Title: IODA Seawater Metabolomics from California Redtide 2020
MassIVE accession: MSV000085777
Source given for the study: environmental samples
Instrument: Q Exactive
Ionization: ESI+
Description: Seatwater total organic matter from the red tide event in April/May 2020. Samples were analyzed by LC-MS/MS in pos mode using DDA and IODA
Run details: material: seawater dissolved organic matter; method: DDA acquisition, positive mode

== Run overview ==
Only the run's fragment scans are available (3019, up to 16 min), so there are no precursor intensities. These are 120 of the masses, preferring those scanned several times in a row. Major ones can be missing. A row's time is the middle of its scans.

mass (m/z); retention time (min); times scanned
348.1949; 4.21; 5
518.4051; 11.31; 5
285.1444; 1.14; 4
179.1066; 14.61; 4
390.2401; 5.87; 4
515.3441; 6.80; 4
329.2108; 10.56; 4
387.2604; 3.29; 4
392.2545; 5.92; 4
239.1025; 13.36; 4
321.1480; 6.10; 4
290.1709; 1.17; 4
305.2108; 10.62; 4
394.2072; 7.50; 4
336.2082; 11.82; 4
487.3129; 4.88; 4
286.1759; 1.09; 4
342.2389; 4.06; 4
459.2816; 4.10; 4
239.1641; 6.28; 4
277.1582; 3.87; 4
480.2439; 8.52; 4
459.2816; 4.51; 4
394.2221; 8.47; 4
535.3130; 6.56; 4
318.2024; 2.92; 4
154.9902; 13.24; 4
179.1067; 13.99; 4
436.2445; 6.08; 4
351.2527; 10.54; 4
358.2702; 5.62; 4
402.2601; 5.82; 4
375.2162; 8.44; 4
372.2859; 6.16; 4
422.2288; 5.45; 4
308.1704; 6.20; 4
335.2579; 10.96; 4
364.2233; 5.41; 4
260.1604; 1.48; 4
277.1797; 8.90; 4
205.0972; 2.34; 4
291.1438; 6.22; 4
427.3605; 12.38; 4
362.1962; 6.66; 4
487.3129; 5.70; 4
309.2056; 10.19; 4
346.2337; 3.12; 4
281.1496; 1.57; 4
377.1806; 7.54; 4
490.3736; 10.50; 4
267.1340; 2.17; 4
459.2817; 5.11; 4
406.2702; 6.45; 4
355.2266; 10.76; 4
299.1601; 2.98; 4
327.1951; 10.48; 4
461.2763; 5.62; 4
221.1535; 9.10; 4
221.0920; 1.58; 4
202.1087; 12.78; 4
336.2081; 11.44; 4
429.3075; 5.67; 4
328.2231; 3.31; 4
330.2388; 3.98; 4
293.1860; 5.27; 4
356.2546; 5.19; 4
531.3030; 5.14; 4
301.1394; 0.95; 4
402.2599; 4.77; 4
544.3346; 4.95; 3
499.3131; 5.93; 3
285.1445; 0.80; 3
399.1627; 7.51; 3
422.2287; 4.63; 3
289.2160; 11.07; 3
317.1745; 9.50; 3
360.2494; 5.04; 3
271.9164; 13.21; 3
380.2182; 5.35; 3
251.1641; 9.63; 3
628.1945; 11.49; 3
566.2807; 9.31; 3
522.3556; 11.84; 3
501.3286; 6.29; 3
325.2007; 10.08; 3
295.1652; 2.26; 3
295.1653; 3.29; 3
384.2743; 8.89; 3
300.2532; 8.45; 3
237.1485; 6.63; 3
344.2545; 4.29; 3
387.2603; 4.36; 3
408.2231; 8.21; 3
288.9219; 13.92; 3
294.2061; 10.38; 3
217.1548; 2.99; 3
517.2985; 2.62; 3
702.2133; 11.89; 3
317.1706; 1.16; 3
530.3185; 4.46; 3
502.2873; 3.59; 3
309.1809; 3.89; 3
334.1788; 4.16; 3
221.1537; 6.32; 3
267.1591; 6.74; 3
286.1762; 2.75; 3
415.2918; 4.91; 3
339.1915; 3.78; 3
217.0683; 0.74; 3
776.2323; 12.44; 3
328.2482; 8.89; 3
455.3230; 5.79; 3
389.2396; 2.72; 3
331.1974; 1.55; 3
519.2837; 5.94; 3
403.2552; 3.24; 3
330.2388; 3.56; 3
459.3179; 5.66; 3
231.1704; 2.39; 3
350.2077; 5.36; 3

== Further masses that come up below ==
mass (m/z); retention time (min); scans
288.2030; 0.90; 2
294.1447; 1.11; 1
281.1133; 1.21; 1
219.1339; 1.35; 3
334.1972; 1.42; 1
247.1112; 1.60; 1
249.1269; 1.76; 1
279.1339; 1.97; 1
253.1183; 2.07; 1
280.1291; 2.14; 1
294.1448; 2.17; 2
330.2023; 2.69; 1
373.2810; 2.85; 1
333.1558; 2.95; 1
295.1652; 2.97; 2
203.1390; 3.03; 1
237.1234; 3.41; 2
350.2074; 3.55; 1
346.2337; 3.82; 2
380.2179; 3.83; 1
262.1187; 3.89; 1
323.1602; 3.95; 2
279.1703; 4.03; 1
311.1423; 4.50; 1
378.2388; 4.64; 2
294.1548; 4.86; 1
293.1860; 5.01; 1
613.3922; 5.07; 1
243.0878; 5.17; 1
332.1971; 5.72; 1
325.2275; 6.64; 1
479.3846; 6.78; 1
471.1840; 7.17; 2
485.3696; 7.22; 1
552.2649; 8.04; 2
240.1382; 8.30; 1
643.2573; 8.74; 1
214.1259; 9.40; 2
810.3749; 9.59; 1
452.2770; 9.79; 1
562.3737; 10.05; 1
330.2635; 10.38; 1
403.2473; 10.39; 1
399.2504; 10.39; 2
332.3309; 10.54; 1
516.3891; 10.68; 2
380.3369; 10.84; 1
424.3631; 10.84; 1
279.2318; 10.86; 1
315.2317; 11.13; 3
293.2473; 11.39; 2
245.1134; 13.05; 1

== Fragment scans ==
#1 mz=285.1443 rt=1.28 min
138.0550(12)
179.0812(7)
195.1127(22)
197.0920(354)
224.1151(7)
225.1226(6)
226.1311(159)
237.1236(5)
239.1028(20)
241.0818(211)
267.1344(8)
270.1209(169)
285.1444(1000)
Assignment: [M+H]+, C13H20N2O5, CC=CNC1=C(OC)C(=NCC(=O)O)CC(O)(CO)C1, Palythene [level 2] The spectrum does not separate it from CCC=NC1=C(OC)C(=NCC(=O)O)CC(O)(CO)C1.
Peak assignments: 138.0550 C7H8NO2+ | 179.0812 C9H11N2O2+ | 195.1127 C10H15N2O2+ (C3H6O3 lost) | 197.0920 C9H13N2O3+ (C4H8O2 lost) | 226.1311 C11H18N2O3+• | 239.1028 C11H15N2O4+ (C2H6O lost) | 241.0818 C10H13N2O5+ (C3H8 lost) | 267.1344 C13H19N2O4+ (H2O lost) | 270.1209 C12H18N2O5+• | 285.1444 precursor

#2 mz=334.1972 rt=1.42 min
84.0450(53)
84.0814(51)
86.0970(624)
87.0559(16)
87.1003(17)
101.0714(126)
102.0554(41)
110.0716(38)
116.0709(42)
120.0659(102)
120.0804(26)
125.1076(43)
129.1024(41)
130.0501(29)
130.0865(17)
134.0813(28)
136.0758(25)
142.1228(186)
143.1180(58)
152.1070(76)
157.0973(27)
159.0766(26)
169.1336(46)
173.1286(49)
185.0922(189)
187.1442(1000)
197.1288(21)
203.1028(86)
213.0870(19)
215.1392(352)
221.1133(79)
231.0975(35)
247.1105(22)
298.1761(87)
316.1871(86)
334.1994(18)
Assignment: [M+H]+ of C14H27N3O6; a weak lead is Leu-Thr-Thr, CC(C)CC(N)C(=O)NC(C(=O)NC(C(=O)O)C(C)O)C(C)O or something close to it. (p = 0.51).
Peak assignments: 84.0450 C4H6NO+ | 84.0814 C5H10N+ | 86.0970 C5H12N+ | 101.0714 C4H9N2O+ | 102.0554 C4H8NO2+ | 116.0709 C5H10NO2+ | 120.0659 C4H10NO3+ | 125.1076 C7H13N2+ | 129.1024 C6H13N2O+ | 142.1228 C8H16NO+ | 143.1180 C7H15N2O+ | 152.1070 C9H14NO+ | 169.1336 C9H17N2O+ | 173.1286 C8H17N2O2+ | 185.0922 C8H13N2O3+ | 187.1442 C9H19N2O2+ | 203.1028 C8H15N2O4+ | 215.1392 C10H19N2O3+ | 221.1133 C8H17N2O5+ | 298.1761 C14H24N3O4+ (2 H2O lost) | 316.1871 C14H26N3O5+ (H2O lost) | 334.1994 precursor
Possible structures for C14H27N3O6 [M+H]+ (probability): Leu-Thr-Thr, CC(C)CC(N)C(=O)NC(C(=O)NC(C(=O)O)C(C)O)C(C)O (0.28) | Ile-Thr-Thr, CCC(C)C(N)C(=O)NC(C(=O)NC(C(=O)O)C(C)O)C(C)O (0.08) | other (0.64)

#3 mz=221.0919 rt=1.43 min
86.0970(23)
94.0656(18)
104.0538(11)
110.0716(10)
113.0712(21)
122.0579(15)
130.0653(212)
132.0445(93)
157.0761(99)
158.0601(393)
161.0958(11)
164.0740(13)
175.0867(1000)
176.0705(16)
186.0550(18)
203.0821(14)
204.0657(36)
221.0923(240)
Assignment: Tentatively Oxindolylalanine, NC(CC1C(=O)Nc2ccccc21)C(=O)O (C11H12N2O3, [M+H]+). (p = 0.64).
Peak assignments: 130.0653 C9H8N+ (C2H5NO3 lost) | 132.0445 C8H6NO+ (C3H7NO2 lost) | 157.0761 C10H9N2+ (CH2O2 + H2O lost) | 158.0601 C10H8NO+ (CH5NO2 lost) | 175.0867 C10H11N2O+ (CH2O2 lost) | 221.0923 precursor
Possible structures for C11H12N2O3 [M+H]+ (probability): Oxindolylalanine, NC(CC1C(=O)Nc2ccccc21)C(=O)O (0.64) | O=C(O)C1CC2c3ccccc3NOC2N1 (0.04) | 2-(3-amino-2-oxo-3,4-dihydro-1H-quinolin-4-yl)acetic acid, NC1C(=O)Nc2ccccc2C1CC(=O)O (0.04) | O=C(O)C1CC2(O)c3ccccc3NC2N1 (0.03) | other (0.25)

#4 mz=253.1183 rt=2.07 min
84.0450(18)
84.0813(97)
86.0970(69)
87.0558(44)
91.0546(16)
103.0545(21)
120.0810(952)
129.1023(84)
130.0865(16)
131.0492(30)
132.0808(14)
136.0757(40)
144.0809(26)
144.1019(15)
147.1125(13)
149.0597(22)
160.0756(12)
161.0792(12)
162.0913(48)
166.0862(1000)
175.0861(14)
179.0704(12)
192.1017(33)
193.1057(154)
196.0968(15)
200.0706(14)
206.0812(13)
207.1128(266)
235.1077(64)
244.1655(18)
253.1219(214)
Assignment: Tentative: Ser-phe (C12H16N2O4, [M+H]+), NC(CO)C(=O)NC(Cc1ccccc1)C(=O)O, or a close isomer.
Peak assignments: 84.0450 C4H6NO+ | 84.0813 C5H10N+ | 86.0970 C5H12N+ | 87.0558 C3H7N2O+ | 120.0810 C8H10N+ | 129.1023 C6H13N2O+ | 130.0865 C6H12NO2+ | 131.0492 C9H7O+ | 136.0757 C8H10NO+ | 144.0809 C10H10N+ | 149.0597 C9H9O2+ | 162.0913 C10H12NO+ (C2H5NO3 lost) | 166.0862 C9H12NO2+ (C3H5NO2 lost) | 207.1128 C11H15N2O2+ (CH2O2 lost) | 235.1077 C12H15N2O3+ (H2O lost)

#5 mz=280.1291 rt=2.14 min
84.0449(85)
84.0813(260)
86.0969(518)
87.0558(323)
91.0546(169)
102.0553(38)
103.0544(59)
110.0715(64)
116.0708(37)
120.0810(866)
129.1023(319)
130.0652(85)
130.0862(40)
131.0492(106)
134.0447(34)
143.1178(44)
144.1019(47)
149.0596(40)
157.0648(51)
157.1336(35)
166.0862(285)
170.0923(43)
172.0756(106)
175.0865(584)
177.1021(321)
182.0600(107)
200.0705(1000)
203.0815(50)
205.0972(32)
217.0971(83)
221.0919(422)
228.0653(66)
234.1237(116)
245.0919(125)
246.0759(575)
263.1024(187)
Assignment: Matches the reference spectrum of asparaginyl-phenylalanine. Formula C13H17N3O4, ion [M+H]+, structure NC(=O)CC(N)C(=O)NC(Cc1ccccc1)C(=O)O.
Peak assignments: 84.0813 C5H10N+ | 86.0969 C5H12N+ | 87.0558 C3H7N2O+ | 91.0546 C7H7+ benzyl/tropylium | 103.0544 C8H7+ | 120.0810 C8H10N+ phenylalanine immonium | 130.0652 C9H8N+ | 130.0862 C6H12NO2+ | 131.0492 C9H7O+ | 149.0596 C9H9O2+ (piece *C(Cc1ccccc1)C(=O)O) | 157.0648 C11H9O+ | 166.0862 C9H12NO2+ (piece *NC(Cc1ccccc1)C(=O)O) | 172.0756 C11H10NO+ | 175.0865 C10H11N2O+ | 177.1021 C10H13N2O+ | 182.0600 C12H8NO+ | 200.0705 C12H10NO2+ | 203.0815 C11H11N2O2+ (C2H7NO2 lost) | 217.0971 C12H13N2O2+ (CH5NO2 lost) | 221.0919 C11H13N2O3+ (piece *C(N)C(=O)NC(Cc1ccccc1)C(=O)O) | 234.1237 C12H16N3O2+ (CH2O2 lost) | 245.0919 C13H13N2O3+ (H2O + NH3 lost) | 263.1024 C13H15N2O4+ (NH3 lost)

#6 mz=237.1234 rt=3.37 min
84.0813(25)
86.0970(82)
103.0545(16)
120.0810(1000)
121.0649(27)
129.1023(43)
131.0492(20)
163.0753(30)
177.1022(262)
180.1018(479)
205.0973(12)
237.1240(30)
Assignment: Likely methyl (2S)-2-[(2-aminoacetyl)amino]-3-phenylpropanoate, COC(=O)C(Cc1ccccc1)NC(=O)CN or a close isomer (C12H16N2O3, [M+H]+). (p = 0.75).
Peak assignments: 86.0970 C5H12N+ | 120.0810 C8H10N+ | 129.1023 C6H13N2O+ | 177.1022 C10H13N2O+ (C2H4O2 lost) | 180.1018 C10H14NO2+ (C2H3NO lost) | 237.1240 precursor

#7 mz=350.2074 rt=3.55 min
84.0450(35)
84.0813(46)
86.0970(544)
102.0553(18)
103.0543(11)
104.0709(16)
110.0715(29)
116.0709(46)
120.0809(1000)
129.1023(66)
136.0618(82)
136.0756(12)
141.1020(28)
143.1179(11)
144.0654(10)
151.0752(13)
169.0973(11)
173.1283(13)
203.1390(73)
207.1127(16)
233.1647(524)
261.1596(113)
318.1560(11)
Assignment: [M+H]+ of C18H27N3O4; a weak lead is Phe-Ile-Ala, CCC(C)C(NC(=O)C(N)Cc1ccccc1)C(=O)NC(C)C(=O)O or something close to it. (p = 0.52). Class: Polypeptides.
Peak assignments: 84.0813 C5H10N+ | 86.0970 C5H12N+ | 116.0709 C5H10NO2+ | 120.0809 C8H10N+ | 129.1023 C6H13N2O+ | 203.1390 C9H19N2O3+ | 233.1647 C14H21N2O+ | 261.1596 C15H21N2O2+ (C3H7NO2 lost)
Possible structures for C18H27N3O4 [M+H]+ (probability): Phe-Ile-Ala, CCC(C)C(NC(=O)C(N)Cc1ccccc1)C(=O)NC(C)C(=O)O (0.06) | Leu-Phe-Ala, CC(C)CC(N)C(=O)NC(Cc1ccccc1)C(=O)NC(C)C(=O)O (0.06) | Ile-Phe-Ala, CCC(C)C(N)C(=O)NC(Cc1ccccc1)C(=O)NC(C)C(=O)O (0.04) | Phe-Ala-Ile, CCC(C)C(NC(=O)C(C)NC(=O)C(N)Cc1ccccc1)C(=O)O (0.03) | other (0.81)

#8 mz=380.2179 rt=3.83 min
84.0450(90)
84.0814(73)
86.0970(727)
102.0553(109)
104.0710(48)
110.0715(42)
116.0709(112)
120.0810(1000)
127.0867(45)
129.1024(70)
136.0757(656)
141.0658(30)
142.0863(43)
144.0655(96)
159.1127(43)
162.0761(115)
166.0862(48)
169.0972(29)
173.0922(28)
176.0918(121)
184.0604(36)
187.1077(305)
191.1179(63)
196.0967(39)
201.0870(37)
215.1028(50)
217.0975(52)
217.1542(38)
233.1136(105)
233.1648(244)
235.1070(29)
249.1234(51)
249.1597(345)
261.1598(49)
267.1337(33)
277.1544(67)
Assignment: [M+H]+ of C19H29N3O5; a weak lead is Leu-Thr-Phe, CC(C)CC(N)C(=O)NC(C(=O)NC(Cc1ccccc1)C(=O)O)C(C)O or something close to it. (p = 0.50).
Peak assignments: 84.0450 C4H6NO+ | 84.0814 C5H10N+ | 86.0970 C5H12N+ | 102.0553 C4H8NO2+ | 104.0710 C4H10NO2+ | 110.0715 C5H8N3+ | 116.0709 C5H10NO2+ | 120.0810 C8H10N+ | 127.0867 C6H11N2O+ | 129.1024 C6H13N2O+ | 136.0757 C8H10NO+ | 142.0863 C7H12NO2+ | 144.0655 C6H10NO3+ | 159.1127 C7H15N2O2+ | 162.0761 C6H12NO4+ | 166.0862 C9H12NO2+ | 176.0918 C7H14NO4+ | 187.1077 C8H15N2O3+ | 191.1179 C11H15N2O+ | 215.1028 C9H15N2O4+ | 217.0975 C12H13N2O2+ | 233.1136 C9H17N2O5+ | 233.1648 C14H21N2O+ | 249.1234 C13H17N2O3+ | 249.1597 C14H21N2O2+ | 261.1598 C15H21N2O2+ | 277.1544 C15H21N2O3+

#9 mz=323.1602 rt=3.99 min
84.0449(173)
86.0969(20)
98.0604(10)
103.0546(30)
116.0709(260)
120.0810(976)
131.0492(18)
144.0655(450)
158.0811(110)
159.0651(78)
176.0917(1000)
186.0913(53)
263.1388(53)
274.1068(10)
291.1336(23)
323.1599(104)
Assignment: Likely COC(=O)CCC(NC(=O)C(N)Cc1ccccc1)C(=O)OC or a close isomer (C16H22N2O5, [M+H]+). (p = 0.73).
Peak assignments: 84.0449 C4H6NO+ | 116.0709 C5H10NO2+ | 120.0810 C8H10N+ | 144.0655 C6H10NO3+ | 158.0811 C7H12NO3+ | 159.0651 C7H11O4+ | 176.0917 C7H14NO4+ | 186.0913 C12H12NO+ | 263.1388 C14H19N2O3+ (C2H4O2 lost) | 323.1599 precursor

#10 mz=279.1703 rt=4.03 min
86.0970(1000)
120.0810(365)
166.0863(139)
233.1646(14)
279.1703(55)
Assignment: [M+H]+ of C15H22N2O3; a weak lead is H-Leu-Phe-OH, CC(C)CC(N)C(=O)NC(Cc1ccccc1)C(=O)O or something close to it. (p = 0.53).
Peak assignments: 86.0970 C5H12N+ | 120.0810 C8H10N+ | 166.0863 C9H12NO2+ | 279.1703 precursor

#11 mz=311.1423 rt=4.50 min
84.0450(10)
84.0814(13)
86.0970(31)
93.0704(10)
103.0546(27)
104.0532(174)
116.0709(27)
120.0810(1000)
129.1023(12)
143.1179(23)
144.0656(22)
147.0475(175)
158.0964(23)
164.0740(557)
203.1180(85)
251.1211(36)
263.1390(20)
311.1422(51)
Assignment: Likely COC(=O)C(CCSC)NC(=O)C(N)Cc1ccccc1 or a close isomer (C15H22N2O3S, [M+H]+). (p = 0.74).
Peak assignments: 104.0532 C4H10NS+ | 120.0810 C8H10N+ | 147.0475 C6H11O2S+ | 164.0740 C6H14NO2S+ | 203.1180 C12H15N2O+ | 311.1422 precursor

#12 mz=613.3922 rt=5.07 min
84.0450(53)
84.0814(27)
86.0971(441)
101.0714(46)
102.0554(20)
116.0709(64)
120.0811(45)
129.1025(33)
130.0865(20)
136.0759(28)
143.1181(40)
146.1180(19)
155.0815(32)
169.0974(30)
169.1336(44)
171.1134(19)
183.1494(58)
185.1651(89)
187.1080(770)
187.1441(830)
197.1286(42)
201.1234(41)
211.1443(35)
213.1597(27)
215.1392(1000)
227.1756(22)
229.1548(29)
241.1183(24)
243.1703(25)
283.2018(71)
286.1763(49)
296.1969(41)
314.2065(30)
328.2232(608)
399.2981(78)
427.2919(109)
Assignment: [M+H]+ of C29H52N6O8; a weak lead is CCC(C)C(NC(=O)C(N)C(C)O)C(=O)NC(CC(C)C)C(=O)NC(C)C(=O)N1CCCC1C(=O)NC(C(=O)O)C(C)C or something close to it. (p = 0.50).
Peak assignments: 84.0450 C4H6NO+ | 86.0971 C5H12N+ | 101.0714 C4H9N2O+ | 116.0709 C5H10NO2+ | 120.0811 C8H10N+ | 143.1181 C7H15N2O+ | 169.1336 C9H17N2O+ | 183.1494 C10H19N2O+ | 185.1651 C10H21N2O+ | 187.1080 C8H15N2O3+ | 187.1441 C9H19N2O2+ | 197.1286 C10H17N2O2+ | 201.1234 C9H17N2O3+ | 215.1392 C10H19N2O3+ | 283.2018 C15H27N2O3+ | 286.1763 C13H24N3O4+ | 296.1969 C15H26N3O3+ | 328.2232 C16H30N3O4+ | 399.2981 C20H39N4O4+ | 427.2919 C21H39N4O5+

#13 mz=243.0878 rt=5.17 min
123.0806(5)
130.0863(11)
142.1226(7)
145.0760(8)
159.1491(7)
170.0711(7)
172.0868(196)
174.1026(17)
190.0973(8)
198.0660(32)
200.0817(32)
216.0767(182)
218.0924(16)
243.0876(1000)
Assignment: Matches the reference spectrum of lumichrome. Formula C12H10N4O2, ion [M+H]+, structure Cc1cc2nc3[nH]c(=O)[nH]c(=O)c3nc2cc1C.
Peak assignments: 172.0868 C10H10N3+ (C2HNO2 lost) | 198.0660 C11H8N3O+ (CH3NO lost) | 200.0817 C11H10N3O+ (HNCO lost) | 216.0767 C11H10N3O2+ (HCN lost) | 243.0876 precursor

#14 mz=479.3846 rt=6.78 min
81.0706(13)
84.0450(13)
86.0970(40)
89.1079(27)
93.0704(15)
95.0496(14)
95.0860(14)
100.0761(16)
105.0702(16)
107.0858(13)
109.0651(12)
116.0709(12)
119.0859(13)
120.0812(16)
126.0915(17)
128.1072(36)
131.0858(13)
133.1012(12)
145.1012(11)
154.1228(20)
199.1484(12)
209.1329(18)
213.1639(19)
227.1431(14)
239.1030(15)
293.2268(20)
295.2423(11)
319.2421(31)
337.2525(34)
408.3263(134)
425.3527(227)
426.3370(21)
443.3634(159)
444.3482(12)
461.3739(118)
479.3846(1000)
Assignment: Formula C28H50N2O4, ion [M+H]+. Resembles Putrescine-CA (C12CCC(C(C)CCC(=O)NCCCCN)C1(C)C(O)CC1C2C(O)CC2CC(O)CCC21C) but not peak for peak; possibly an isomer.
Peak assignments: 89.1079 C4H13N2+ | 95.0860 C7H11+ | 100.0761 C5H10NO+ | 105.0702 C8H9+ | 107.0858 C8H11+ | 119.0859 C9H11+ | 126.0915 C7H12NO+ | 128.1072 C7H14NO+ | 133.1012 C10H13+ | 145.1012 C11H13+ | 154.1228 C9H16NO+ | 199.1484 C15H19+ | 209.1329 C16H17+ | 213.1639 C16H21+ | 227.1431 C16H19O+ | 408.3263 C28H42NO+ | 425.3527 C28H45N2O+ (3 H2O lost) | 426.3370 C28H44NO2+ (2 H2O + NH3 lost) | 443.3634 C28H47N2O2+ (2 H2O lost) | 444.3482 C28H46NO3+ (H2O + NH3 lost) | 461.3739 C28H49N2O3+ (H2O lost) | 479.3846 precursor

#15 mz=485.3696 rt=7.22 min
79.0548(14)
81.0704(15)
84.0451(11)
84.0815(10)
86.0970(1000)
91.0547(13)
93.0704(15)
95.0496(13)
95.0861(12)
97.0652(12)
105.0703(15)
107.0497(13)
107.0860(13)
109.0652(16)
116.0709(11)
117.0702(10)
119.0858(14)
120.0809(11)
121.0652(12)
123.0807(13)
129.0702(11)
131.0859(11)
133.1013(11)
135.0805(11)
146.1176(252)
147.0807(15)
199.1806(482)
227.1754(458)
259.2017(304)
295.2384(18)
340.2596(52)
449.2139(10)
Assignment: [M+H]+ of C25H48N4O5; a weak lead is COC(=O)C(CC(C)C)NC(=O)C(CC(C)C)NC(=O)C(CC(C)C)NC(=O)C(N)CC(C)C or something close to it. (p = 0.51). Class: Polypeptides.
Peak assignments: 86.0970 C5H12N+ | 146.1176 C7H16NO2+ | 199.1806 C11H23N2O+ | 227.1754 C12H23N2O2+ | 259.2017 C13H27N2O3+ | 340.2596 C18H34N3O3+
Possible structures for C25H48N4O5 [M+H]+ (probability): COC(=O)C(CC(C)C)NC(=O)C(CC(C)C)NC(=O)C(CC(C)C)NC(=O)C(N)CC(C)C (0.34) | other (0.66)

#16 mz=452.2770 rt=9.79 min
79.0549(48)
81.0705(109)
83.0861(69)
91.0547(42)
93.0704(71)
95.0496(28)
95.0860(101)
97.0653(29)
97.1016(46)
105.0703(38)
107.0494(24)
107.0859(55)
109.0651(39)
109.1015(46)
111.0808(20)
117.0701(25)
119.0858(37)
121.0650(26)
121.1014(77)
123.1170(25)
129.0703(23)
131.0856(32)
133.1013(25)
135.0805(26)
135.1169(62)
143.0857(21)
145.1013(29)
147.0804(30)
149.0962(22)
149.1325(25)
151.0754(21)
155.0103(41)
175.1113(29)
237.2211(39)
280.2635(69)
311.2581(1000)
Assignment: lysophosphatidylethanolamine; LPE 16:1; C21H42NO7P; [M+H]+.
Peak assignments: 79.0549 C6H7+ | 81.0705 C6H9+ | 83.0861 C6H11+ | 91.0547 C7H7+ | 93.0704 C7H9+ | 95.0860 C7H11+ | 97.1016 C7H13+ | 107.0859 C8H11+ | 109.1015 C8H13+ | 121.1014 C9H13+ | 135.1169 C10H15+ | 155.0103 C3H8O5P+ | 280.2635 C18H34NO+ | 311.2581 C19H35O3+

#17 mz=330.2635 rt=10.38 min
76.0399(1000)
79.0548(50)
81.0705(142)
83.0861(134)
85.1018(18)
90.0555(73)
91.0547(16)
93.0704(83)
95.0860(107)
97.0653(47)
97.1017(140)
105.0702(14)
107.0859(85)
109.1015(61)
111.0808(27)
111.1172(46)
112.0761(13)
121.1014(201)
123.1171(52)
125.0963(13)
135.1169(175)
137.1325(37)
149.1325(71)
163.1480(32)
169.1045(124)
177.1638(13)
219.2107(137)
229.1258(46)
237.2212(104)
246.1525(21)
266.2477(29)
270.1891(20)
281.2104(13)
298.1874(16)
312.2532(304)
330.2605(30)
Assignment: Putatively 3-hydroxyhexadecanoyl glycine (C18H35NO4, [M+H]+): CCCCCCCCCCCCCC(O)CC(=O)NCC(=O)O Chain, branch and double-bond positions are not determined.
Peak assignments: 76.0399 C2H6NO2+ | 79.0548 C6H7+ | 81.0705 C6H9+ | 83.0861 C6H11+ | 85.1018 C6H13+ | 93.0704 C7H9+ | 95.0860 C7H11+ | 97.0653 C6H9O+ | 97.1017 C7H13+ | 107.0859 C8H11+ | 109.1015 C8H13+ | 111.0808 C7H11O+ | 111.1172 C8H15+ | 112.0761 C6H10NO+ | 121.1014 C9H13+ | 123.1171 C9H15+ | 135.1169 C10H15+ | 137.1325 C10H17+ | 149.1325 C11H17+ | 163.1480 C12H19+ | 219.2107 C16H27+ | 237.2212 C16H29O+ (C2H7NO3 lost) | 266.2477 C17H32NO+ (CH2O2 + H2O lost) | 312.2532 C18H34NO3+ (H2O lost) | 330.2605 precursor

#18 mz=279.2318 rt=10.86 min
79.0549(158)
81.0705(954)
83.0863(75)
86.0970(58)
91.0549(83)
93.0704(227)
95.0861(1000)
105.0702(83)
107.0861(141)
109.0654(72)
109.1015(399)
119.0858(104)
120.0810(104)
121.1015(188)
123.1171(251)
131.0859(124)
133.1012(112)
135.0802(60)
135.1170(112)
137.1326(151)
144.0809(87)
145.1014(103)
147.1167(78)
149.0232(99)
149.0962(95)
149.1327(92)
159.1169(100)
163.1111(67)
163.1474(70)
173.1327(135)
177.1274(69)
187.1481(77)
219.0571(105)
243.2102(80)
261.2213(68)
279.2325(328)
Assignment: C18H30O2, [M+H]+: FA 18:3 or an isomer (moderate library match).
Peak assignments: 79.0549 C6H7+ | 81.0705 C6H9+ | 83.0863 C6H11+ | 91.0549 C7H7+ | 93.0704 C7H9+ | 95.0861 C7H11+ | 105.0702 C8H9+ | 107.0861 C8H11+ | 109.0654 C7H9O+ | 109.1015 C8H13+ | 119.0858 C9H11+ | 121.1015 C9H13+ | 123.1171 C9H15+ | 131.0859 C10H11+ | 133.1012 C10H13+ | 135.1170 C10H15+ | 137.1326 C10H17+ | 145.1014 C11H13+ | 147.1167 C11H15+ | 149.0962 C10H13O+ | 149.1327 C11H17+ | 163.1111 C11H15O+ | 163.1474 C12H19+ | 177.1274 C12H17O+ | 243.2102 C18H27+ (2 H2O lost) | 261.2213 C18H29O+ (H2O lost) | 279.2325 precursor

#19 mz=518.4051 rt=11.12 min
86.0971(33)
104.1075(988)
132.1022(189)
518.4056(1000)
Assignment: [M+H]+ of C28H55NO7; a weak lead is LDGCC 18:0, CCCCCCCCCCCCCCCCCC(=O)OCC(O)COC(OCC[N+](C)(C)C)C(=O)[O-] or something close to it. (p = 0.61).
Peak assignments: 104.1075 C5H14NO+ | 132.1022 C6H14NO2+ | 518.4056 precursor

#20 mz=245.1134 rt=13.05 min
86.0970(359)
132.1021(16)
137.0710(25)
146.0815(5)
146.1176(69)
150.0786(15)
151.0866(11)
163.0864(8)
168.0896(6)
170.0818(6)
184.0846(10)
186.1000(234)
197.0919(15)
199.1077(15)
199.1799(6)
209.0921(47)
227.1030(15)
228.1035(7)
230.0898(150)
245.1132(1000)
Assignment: [M+H]+ of C10H16N2O5, probably palythine, COC1C(=N)CC(O)(CO)CC1=NCC(=O)O. (p = 0.86). Class: Carboxylic acids and derivatives.
Peak assignments: 86.0970 C5H12N+ | 132.1021 C6H14NO2+ | 137.0710 C7H9N2O+ | 146.1176 C7H16NO2+ (C3HNO3 lost) | 197.0919 C9H13N2O3+ (CH4O2 lost) | 199.1077 C9H15N2O3+ (CH2O2 lost) | 209.0921 C10H13N2O3+ (2 H2O lost) | 227.1030 C10H15N2O4+ (H2O lost) | 230.0898 C9H14N2O5+• | 245.1132 precursor
Possible structures for C10H16N2O5 [M+H]+ (probability): palythine, COC1C(=N)CC(O)(CO)CC1=NCC(=O)O (0.86) | other (0.14)

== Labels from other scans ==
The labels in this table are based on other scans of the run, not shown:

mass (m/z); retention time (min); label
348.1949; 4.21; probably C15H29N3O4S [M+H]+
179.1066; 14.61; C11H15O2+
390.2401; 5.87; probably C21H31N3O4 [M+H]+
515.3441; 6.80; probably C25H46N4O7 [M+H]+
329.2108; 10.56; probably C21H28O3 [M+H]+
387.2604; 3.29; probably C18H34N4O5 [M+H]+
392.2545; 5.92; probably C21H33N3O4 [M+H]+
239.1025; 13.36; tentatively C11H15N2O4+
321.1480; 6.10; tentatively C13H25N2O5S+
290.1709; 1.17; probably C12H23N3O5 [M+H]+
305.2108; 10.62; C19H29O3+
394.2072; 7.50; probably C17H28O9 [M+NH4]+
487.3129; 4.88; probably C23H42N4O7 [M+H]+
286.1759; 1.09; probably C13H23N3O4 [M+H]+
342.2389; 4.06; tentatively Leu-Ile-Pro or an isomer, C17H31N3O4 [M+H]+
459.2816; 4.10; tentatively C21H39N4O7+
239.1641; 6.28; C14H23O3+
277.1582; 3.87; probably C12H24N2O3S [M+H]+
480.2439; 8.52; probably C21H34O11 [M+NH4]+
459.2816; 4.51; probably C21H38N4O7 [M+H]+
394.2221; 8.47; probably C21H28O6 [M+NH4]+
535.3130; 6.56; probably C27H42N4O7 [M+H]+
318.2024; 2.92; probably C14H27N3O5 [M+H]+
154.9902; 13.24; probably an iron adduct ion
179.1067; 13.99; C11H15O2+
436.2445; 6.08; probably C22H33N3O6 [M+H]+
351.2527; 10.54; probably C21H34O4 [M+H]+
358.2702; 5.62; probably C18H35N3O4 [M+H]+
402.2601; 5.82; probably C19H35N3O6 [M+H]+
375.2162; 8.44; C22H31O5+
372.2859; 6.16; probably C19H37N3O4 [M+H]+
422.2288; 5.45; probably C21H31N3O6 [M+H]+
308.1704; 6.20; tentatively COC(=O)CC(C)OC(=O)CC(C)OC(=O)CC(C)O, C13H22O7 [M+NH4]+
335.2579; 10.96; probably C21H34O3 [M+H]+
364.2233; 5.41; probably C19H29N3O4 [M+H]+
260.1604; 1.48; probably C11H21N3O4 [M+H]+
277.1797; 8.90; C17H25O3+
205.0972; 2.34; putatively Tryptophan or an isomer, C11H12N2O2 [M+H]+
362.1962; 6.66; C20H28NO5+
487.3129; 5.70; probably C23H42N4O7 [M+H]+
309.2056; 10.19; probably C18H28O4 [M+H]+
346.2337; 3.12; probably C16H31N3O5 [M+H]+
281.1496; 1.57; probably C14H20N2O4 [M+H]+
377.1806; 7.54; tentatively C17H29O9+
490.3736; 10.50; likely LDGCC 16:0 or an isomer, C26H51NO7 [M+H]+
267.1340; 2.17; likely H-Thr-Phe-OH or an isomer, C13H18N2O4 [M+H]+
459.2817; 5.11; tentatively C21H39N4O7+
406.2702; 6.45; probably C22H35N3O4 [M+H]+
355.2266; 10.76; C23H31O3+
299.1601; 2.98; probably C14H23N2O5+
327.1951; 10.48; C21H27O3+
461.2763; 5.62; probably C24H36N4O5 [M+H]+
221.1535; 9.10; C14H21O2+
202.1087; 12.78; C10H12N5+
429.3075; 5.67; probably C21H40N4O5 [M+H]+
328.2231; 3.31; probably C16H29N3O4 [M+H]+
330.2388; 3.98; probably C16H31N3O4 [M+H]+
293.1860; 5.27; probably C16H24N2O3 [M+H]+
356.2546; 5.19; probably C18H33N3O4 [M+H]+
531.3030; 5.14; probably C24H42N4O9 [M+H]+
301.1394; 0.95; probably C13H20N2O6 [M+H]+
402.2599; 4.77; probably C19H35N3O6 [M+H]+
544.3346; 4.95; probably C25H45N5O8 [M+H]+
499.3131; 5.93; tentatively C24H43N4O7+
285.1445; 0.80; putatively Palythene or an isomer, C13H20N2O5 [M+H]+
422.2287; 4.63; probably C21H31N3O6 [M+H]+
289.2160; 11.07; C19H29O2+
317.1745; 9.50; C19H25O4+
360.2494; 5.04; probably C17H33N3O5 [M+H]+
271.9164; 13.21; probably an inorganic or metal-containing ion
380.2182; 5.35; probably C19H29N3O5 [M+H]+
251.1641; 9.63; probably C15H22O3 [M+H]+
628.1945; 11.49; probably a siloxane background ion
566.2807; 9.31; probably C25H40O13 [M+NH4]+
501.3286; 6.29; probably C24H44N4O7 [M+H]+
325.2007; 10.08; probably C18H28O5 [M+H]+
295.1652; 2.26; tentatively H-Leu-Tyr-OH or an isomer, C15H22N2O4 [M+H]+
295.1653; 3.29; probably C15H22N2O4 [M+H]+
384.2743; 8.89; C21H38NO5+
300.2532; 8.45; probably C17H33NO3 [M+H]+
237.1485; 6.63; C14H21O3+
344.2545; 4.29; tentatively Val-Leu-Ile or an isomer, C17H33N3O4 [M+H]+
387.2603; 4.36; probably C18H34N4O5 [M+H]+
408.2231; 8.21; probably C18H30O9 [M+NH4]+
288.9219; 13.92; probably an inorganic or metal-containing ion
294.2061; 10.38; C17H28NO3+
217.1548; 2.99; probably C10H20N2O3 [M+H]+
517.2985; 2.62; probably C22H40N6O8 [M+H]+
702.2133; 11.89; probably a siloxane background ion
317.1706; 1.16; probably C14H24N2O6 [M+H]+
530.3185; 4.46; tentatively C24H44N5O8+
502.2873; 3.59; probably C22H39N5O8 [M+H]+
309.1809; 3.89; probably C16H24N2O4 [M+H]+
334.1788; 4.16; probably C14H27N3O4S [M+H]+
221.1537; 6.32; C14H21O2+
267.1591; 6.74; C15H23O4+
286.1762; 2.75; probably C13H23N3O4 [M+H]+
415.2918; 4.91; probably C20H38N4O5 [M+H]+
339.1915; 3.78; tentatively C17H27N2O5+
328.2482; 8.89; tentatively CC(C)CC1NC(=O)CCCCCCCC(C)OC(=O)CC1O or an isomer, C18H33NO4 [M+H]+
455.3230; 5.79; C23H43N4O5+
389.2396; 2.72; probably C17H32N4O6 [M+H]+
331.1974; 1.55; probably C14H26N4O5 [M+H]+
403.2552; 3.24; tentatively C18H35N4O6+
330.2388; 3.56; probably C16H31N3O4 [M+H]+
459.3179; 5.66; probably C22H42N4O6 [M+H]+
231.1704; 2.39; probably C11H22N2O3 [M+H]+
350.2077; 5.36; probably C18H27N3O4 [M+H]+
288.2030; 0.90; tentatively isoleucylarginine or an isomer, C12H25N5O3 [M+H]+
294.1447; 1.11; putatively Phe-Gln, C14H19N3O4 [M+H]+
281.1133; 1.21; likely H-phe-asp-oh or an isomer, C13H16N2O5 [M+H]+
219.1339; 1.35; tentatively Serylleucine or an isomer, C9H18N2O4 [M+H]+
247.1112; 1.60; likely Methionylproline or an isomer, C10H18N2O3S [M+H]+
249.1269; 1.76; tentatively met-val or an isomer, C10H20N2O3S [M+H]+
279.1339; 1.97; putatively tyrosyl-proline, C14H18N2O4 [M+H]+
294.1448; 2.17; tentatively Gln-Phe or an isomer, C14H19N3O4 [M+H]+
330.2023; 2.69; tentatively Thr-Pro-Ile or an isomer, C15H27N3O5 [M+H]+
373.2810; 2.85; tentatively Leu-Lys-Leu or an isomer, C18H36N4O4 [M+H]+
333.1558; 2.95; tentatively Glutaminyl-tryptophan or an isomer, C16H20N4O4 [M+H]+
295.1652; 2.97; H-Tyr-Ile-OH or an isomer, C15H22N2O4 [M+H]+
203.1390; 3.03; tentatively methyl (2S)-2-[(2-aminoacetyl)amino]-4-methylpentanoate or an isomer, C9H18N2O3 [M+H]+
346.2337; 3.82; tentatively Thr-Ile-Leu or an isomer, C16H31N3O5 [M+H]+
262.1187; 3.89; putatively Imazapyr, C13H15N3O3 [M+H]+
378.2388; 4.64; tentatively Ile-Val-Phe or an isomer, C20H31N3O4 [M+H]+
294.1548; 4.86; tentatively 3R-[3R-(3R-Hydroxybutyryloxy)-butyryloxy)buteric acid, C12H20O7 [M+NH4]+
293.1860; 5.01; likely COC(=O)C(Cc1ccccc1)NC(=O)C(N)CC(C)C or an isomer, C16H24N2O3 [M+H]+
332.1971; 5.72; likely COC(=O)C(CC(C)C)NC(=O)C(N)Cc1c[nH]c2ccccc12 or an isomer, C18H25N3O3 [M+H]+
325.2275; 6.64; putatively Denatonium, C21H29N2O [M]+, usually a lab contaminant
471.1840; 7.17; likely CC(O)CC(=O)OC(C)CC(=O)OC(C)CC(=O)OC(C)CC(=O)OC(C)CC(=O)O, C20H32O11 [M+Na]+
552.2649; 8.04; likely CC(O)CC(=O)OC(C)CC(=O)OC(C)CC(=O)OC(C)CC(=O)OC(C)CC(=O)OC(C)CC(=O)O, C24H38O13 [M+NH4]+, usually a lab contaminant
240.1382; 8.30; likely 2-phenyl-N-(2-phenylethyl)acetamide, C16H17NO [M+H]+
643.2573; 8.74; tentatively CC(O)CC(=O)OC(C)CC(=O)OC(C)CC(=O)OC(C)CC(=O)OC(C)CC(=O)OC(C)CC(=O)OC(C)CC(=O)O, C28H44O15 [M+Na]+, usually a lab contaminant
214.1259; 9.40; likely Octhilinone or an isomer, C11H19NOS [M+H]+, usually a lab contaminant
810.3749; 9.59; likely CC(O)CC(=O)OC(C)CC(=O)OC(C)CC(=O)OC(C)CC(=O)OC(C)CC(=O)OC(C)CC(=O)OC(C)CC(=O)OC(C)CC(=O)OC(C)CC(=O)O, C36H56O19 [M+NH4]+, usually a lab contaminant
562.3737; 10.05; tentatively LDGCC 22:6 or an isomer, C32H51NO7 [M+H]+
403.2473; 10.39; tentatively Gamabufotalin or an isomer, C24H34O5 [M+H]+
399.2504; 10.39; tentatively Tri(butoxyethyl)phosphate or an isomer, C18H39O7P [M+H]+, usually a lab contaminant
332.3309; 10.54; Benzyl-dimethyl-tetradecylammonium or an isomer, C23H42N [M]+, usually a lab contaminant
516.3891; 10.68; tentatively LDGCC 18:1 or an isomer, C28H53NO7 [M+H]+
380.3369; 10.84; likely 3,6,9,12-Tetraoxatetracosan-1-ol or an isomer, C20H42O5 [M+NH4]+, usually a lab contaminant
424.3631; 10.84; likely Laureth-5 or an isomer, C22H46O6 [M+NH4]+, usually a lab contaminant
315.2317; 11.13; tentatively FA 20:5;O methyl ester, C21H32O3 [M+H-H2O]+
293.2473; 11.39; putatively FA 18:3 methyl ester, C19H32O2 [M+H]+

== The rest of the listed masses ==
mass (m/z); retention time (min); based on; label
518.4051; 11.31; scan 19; tentatively LDGCC 18:0 or an isomer, C28H55NO7 [M+H]+
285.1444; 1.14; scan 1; putatively Palythene or an isomer, C13H20N2O5 [M+H]+
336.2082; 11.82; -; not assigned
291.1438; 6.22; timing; probably [M+H]+ of the molecule that gives 308.1704 (tentatively COC(=O)CC(C)OC(=O)CC(C)OC(=O)CC(C)O)
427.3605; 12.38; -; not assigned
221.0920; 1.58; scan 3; tentatively Oxindolylalanine, C11H12N2O3 [M+H]+
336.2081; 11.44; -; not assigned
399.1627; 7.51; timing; probably [M+Na]+ of the molecule that gives 394.2072 (C17H28O9)
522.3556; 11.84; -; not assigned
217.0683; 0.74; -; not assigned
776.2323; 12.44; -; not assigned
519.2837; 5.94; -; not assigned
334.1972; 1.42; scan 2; tentatively Leu-Thr-Thr or an isomer, C14H27N3O6 [M+H]+
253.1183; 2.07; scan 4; tentatively Ser-phe or an isomer, C12H16N2O4 [M+H]+
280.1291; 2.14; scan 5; putatively asparaginyl-phenylalanine, C13H17N3O4 [M+H]+
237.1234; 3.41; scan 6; likely methyl (2S)-2-[(2-aminoacetyl)amino]-3-phenylpropanoate or an isomer, C12H16N2O3 [M+H]+
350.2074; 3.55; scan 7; tentatively Phe-Ile-Ala or an isomer, C18H27N3O4 [M+H]+
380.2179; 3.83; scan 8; tentatively Leu-Thr-Phe or an isomer, C19H29N3O5 [M+H]+
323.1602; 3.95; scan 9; likely COC(=O)CCC(NC(=O)C(N)Cc1ccccc1)C(=O)OC or an isomer, C16H22N2O5 [M+H]+
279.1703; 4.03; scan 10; tentatively H-Leu-Phe-OH or an isomer, C15H22N2O3 [M+H]+
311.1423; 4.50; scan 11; likely COC(=O)C(CCSC)NC(=O)C(N)Cc1ccccc1 or an isomer, C15H22N2O3S [M+H]+
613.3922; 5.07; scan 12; tentatively CCC(C)C(NC(=O)C(N)C(C)O)C(=O)NC(CC(C)C)C(=O)NC(C)C(=O)N1CCCC1C(=O)NC(C(=O)O)C(C)C or an isomer, C29H52N6O8 [M+H]+
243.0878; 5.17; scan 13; putatively lumichrome, C12H10N4O2 [M+H]+
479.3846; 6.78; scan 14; tentatively Putrescine-CA or an isomer, C28H50N2O4 [M+H]+
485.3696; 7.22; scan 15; tentatively COC(=O)C(CC(C)C)NC(=O)C(CC(C)C)NC(=O)C(CC(C)C)NC(=O)C(N)CC(C)C or an isomer, C25H48N4O5 [M+H]+
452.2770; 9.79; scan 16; LPE 16:1, C21H42NO7P [M+H]+
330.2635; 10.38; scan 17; putatively 3-hydroxyhexadecanoyl glycine or an isomer, C18H35NO4 [M+H]+
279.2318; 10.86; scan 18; tentatively FA 18:3 or an isomer, C18H30O2 [M+H]+
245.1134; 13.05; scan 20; likely palythine, C10H16N2O5 [M+H]+

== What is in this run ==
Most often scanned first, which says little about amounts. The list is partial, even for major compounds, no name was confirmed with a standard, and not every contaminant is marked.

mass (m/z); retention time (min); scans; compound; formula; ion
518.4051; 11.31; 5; tentatively LDGCC 18:0 or an isomer; C28H55NO7; [M+H]+
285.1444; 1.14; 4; putatively Palythene or an isomer; C13H20N2O5; [M+H]+
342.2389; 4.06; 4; tentatively Leu-Ile-Pro or an isomer; C17H31N3O4; [M+H]+
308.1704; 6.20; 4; tentatively COC(=O)CC(C)OC(=O)CC(C)OC(=O)CC(C)O; C13H22O7; [M+NH4]+
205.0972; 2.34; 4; putatively Tryptophan or an isomer; C11H12N2O2; [M+H]+
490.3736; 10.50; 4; likely LDGCC 16:0 or an isomer; C26H51NO7; [M+H]+
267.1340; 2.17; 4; likely H-Thr-Phe-OH or an isomer; C13H18N2O4; [M+H]+
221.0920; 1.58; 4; tentatively Oxindolylalanine; C11H12N2O3; [M+H]+
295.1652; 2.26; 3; tentatively H-Leu-Tyr-OH or an isomer; C15H22N2O4; [M+H]+
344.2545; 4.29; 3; tentatively Val-Leu-Ile or an isomer; C17H33N3O4; [M+H]+
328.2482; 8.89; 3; tentatively CC(C)CC1NC(=O)CCCCCCCC(C)OC(=O)CC1O or an isomer; C18H33NO4; [M+H]+
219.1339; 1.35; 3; tentatively Serylleucine or an isomer; C9H18N2O4; [M+H]+
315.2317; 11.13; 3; tentatively FA 20:5;O methyl ester; C21H32O3; [M+H-H2O]+
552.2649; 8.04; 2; likely CC(O)CC(=O)OC(C)CC(=O)OC(C)CC(=O)OC(C)CC(=O)OC(C)CC(=O)OC(C)CC(=O)O, usually a lab contaminant; C24H38O13; [M+NH4]+
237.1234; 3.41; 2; likely methyl (2S)-2-[(2-aminoacetyl)amino]-3-phenylpropanoate or an isomer; C12H16N2O3; [M+H]+
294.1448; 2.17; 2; tentatively Gln-Phe or an isomer; C14H19N3O4; [M+H]+
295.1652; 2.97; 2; H-Tyr-Ile-OH or an isomer; C15H22N2O4; [M+H]+
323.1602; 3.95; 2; likely COC(=O)CCC(NC(=O)C(N)Cc1ccccc1)C(=O)OC or an isomer; C16H22N2O5; [M+H]+
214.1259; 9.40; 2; likely Octhilinone or an isomer, usually a lab contaminant; C11H19NOS; [M+H]+
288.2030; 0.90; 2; tentatively isoleucylarginine or an isomer; C12H25N5O3; [M+H]+
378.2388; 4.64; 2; tentatively Ile-Val-Phe or an isomer; C20H31N3O4; [M+H]+
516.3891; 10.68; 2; tentatively LDGCC 18:1 or an isomer; C28H53NO7; [M+H]+
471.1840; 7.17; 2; likely CC(O)CC(=O)OC(C)CC(=O)OC(C)CC(=O)OC(C)CC(=O)OC(C)CC(=O)O; C20H32O11; [M+Na]+
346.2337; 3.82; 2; tentatively Thr-Ile-Leu or an isomer; C16H31N3O5; [M+H]+
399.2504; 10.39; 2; tentatively Tri(butoxyethyl)phosphate or an isomer, usually a lab contaminant; C18H39O7P; [M+H]+
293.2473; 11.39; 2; putatively FA 18:3 methyl ester; C19H32O2; [M+H]+
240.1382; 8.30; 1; likely 2-phenyl-N-(2-phenylethyl)acetamide; C16H17NO; [M+H]+
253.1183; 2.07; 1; tentatively Ser-phe or an isomer; C12H16N2O4; [M+H]+
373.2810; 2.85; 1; tentatively Leu-Lys-Leu or an isomer; C18H36N4O4; [M+H]+
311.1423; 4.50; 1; likely COC(=O)C(CCSC)NC(=O)C(N)Cc1ccccc1 or an isomer; C15H22N2O3S; [M+H]+
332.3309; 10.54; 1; Benzyl-dimethyl-tetradecylammonium or an isomer, usually a lab contaminant; C23H42N; [M]+
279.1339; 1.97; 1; putatively tyrosyl-proline; C14H18N2O4; [M+H]+
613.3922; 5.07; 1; tentatively CCC(C)C(NC(=O)C(N)C(C)O)C(=O)NC(CC(C)C)C(=O)NC(C)C(=O)N1CCCC1C(=O)NC(C(=O)O)C(C)C or an isomer; C29H52N6O8; [M+H]+
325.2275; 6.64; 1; putatively Denatonium, usually a lab contaminant; C21H29N2O; [M]+
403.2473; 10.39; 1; tentatively Gamabufotalin or an isomer; C24H34O5; [M+H]+
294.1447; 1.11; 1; putatively Phe-Gln; C14H19N3O4; [M+H]+
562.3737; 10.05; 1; tentatively LDGCC 22:6 or an isomer; C32H51NO7; [M+H]+
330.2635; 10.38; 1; putatively 3-hydroxyhexadecanoyl glycine or an isomer; C18H35NO4; [M+H]+
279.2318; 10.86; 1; tentatively FA 18:3 or an isomer; C18H30O2; [M+H]+
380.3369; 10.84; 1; likely 3,6,9,12-Tetraoxatetracosan-1-ol or an isomer, usually a lab contaminant; C20H42O5; [M+NH4]+
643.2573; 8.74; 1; tentatively CC(O)CC(=O)OC(C)CC(=O)OC(C)CC(=O)OC(C)CC(=O)OC(C)CC(=O)OC(C)CC(=O)OC(C)CC(=O)O, usually a lab contaminant; C28H44O15; [M+Na]+
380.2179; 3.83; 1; tentatively Leu-Thr-Phe or an isomer; C19H29N3O5; [M+H]+
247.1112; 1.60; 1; likely Methionylproline or an isomer; C10H18N2O3S; [M+H]+
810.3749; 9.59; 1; likely CC(O)CC(=O)OC(C)CC(=O)OC(C)CC(=O)OC(C)CC(=O)OC(C)CC(=O)OC(C)CC(=O)OC(C)CC(=O)OC(C)CC(=O)OC(C)CC(=O)O, usually a lab contaminant; C36H56O19; [M+NH4]+
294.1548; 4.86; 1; tentatively 3R-[3R-(3R-Hydroxybutyryloxy)-butyryloxy)buteric acid; C12H20O7; [M+NH4]+
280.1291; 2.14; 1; putatively asparaginyl-phenylalanine; C13H17N3O4; [M+H]+
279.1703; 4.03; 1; tentatively H-Leu-Phe-OH or an isomer; C15H22N2O3; [M+H]+
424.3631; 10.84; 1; likely Laureth-5 or an isomer, usually a lab contaminant; C22H46O6; [M+NH4]+
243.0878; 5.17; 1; putatively lumichrome; C12H10N4O2; [M+H]+
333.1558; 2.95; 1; tentatively Glutaminyl-tryptophan or an isomer; C16H20N4O4; [M+H]+
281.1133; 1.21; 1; likely H-phe-asp-oh or an isomer; C13H16N2O5; [M+H]+
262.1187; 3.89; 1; putatively Imazapyr; C13H15N3O3; [M+H]+
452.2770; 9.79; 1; LPE 16:1; C21H42NO7P; [M+H]+
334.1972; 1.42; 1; tentatively Leu-Thr-Thr or an isomer; C14H27N3O6; [M+H]+
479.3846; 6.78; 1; tentatively Putrescine-CA or an isomer; C28H50N2O4; [M+H]+
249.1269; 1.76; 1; tentatively met-val or an isomer; C10H20N2O3S; [M+H]+
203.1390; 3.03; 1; tentatively methyl (2S)-2-[(2-aminoacetyl)amino]-4-methylpentanoate or an isomer; C9H18N2O3; [M+H]+
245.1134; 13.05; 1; likely palythine; C10H16N2O5; [M+H]+
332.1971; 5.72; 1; likely COC(=O)C(CC(C)C)NC(=O)C(N)Cc1c[nH]c2ccccc12 or an isomer; C18H25N3O3; [M+H]+
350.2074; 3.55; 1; tentatively Phe-Ile-Ala or an isomer; C18H27N3O4; [M+H]+
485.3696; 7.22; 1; tentatively COC(=O)C(CC(C)C)NC(=O)C(CC(C)C)NC(=O)C(CC(C)C)NC(=O)C(N)CC(C)C or an isomer; C25H48N4O5; [M+H]+
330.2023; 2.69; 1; tentatively Thr-Pro-Ile or an isomer; C15H27N3O5; [M+H]+
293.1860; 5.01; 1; likely COC(=O)C(Cc1ccccc1)NC(=O)C(N)CC(C)C or an isomer; C16H24N2O3; [M+H]+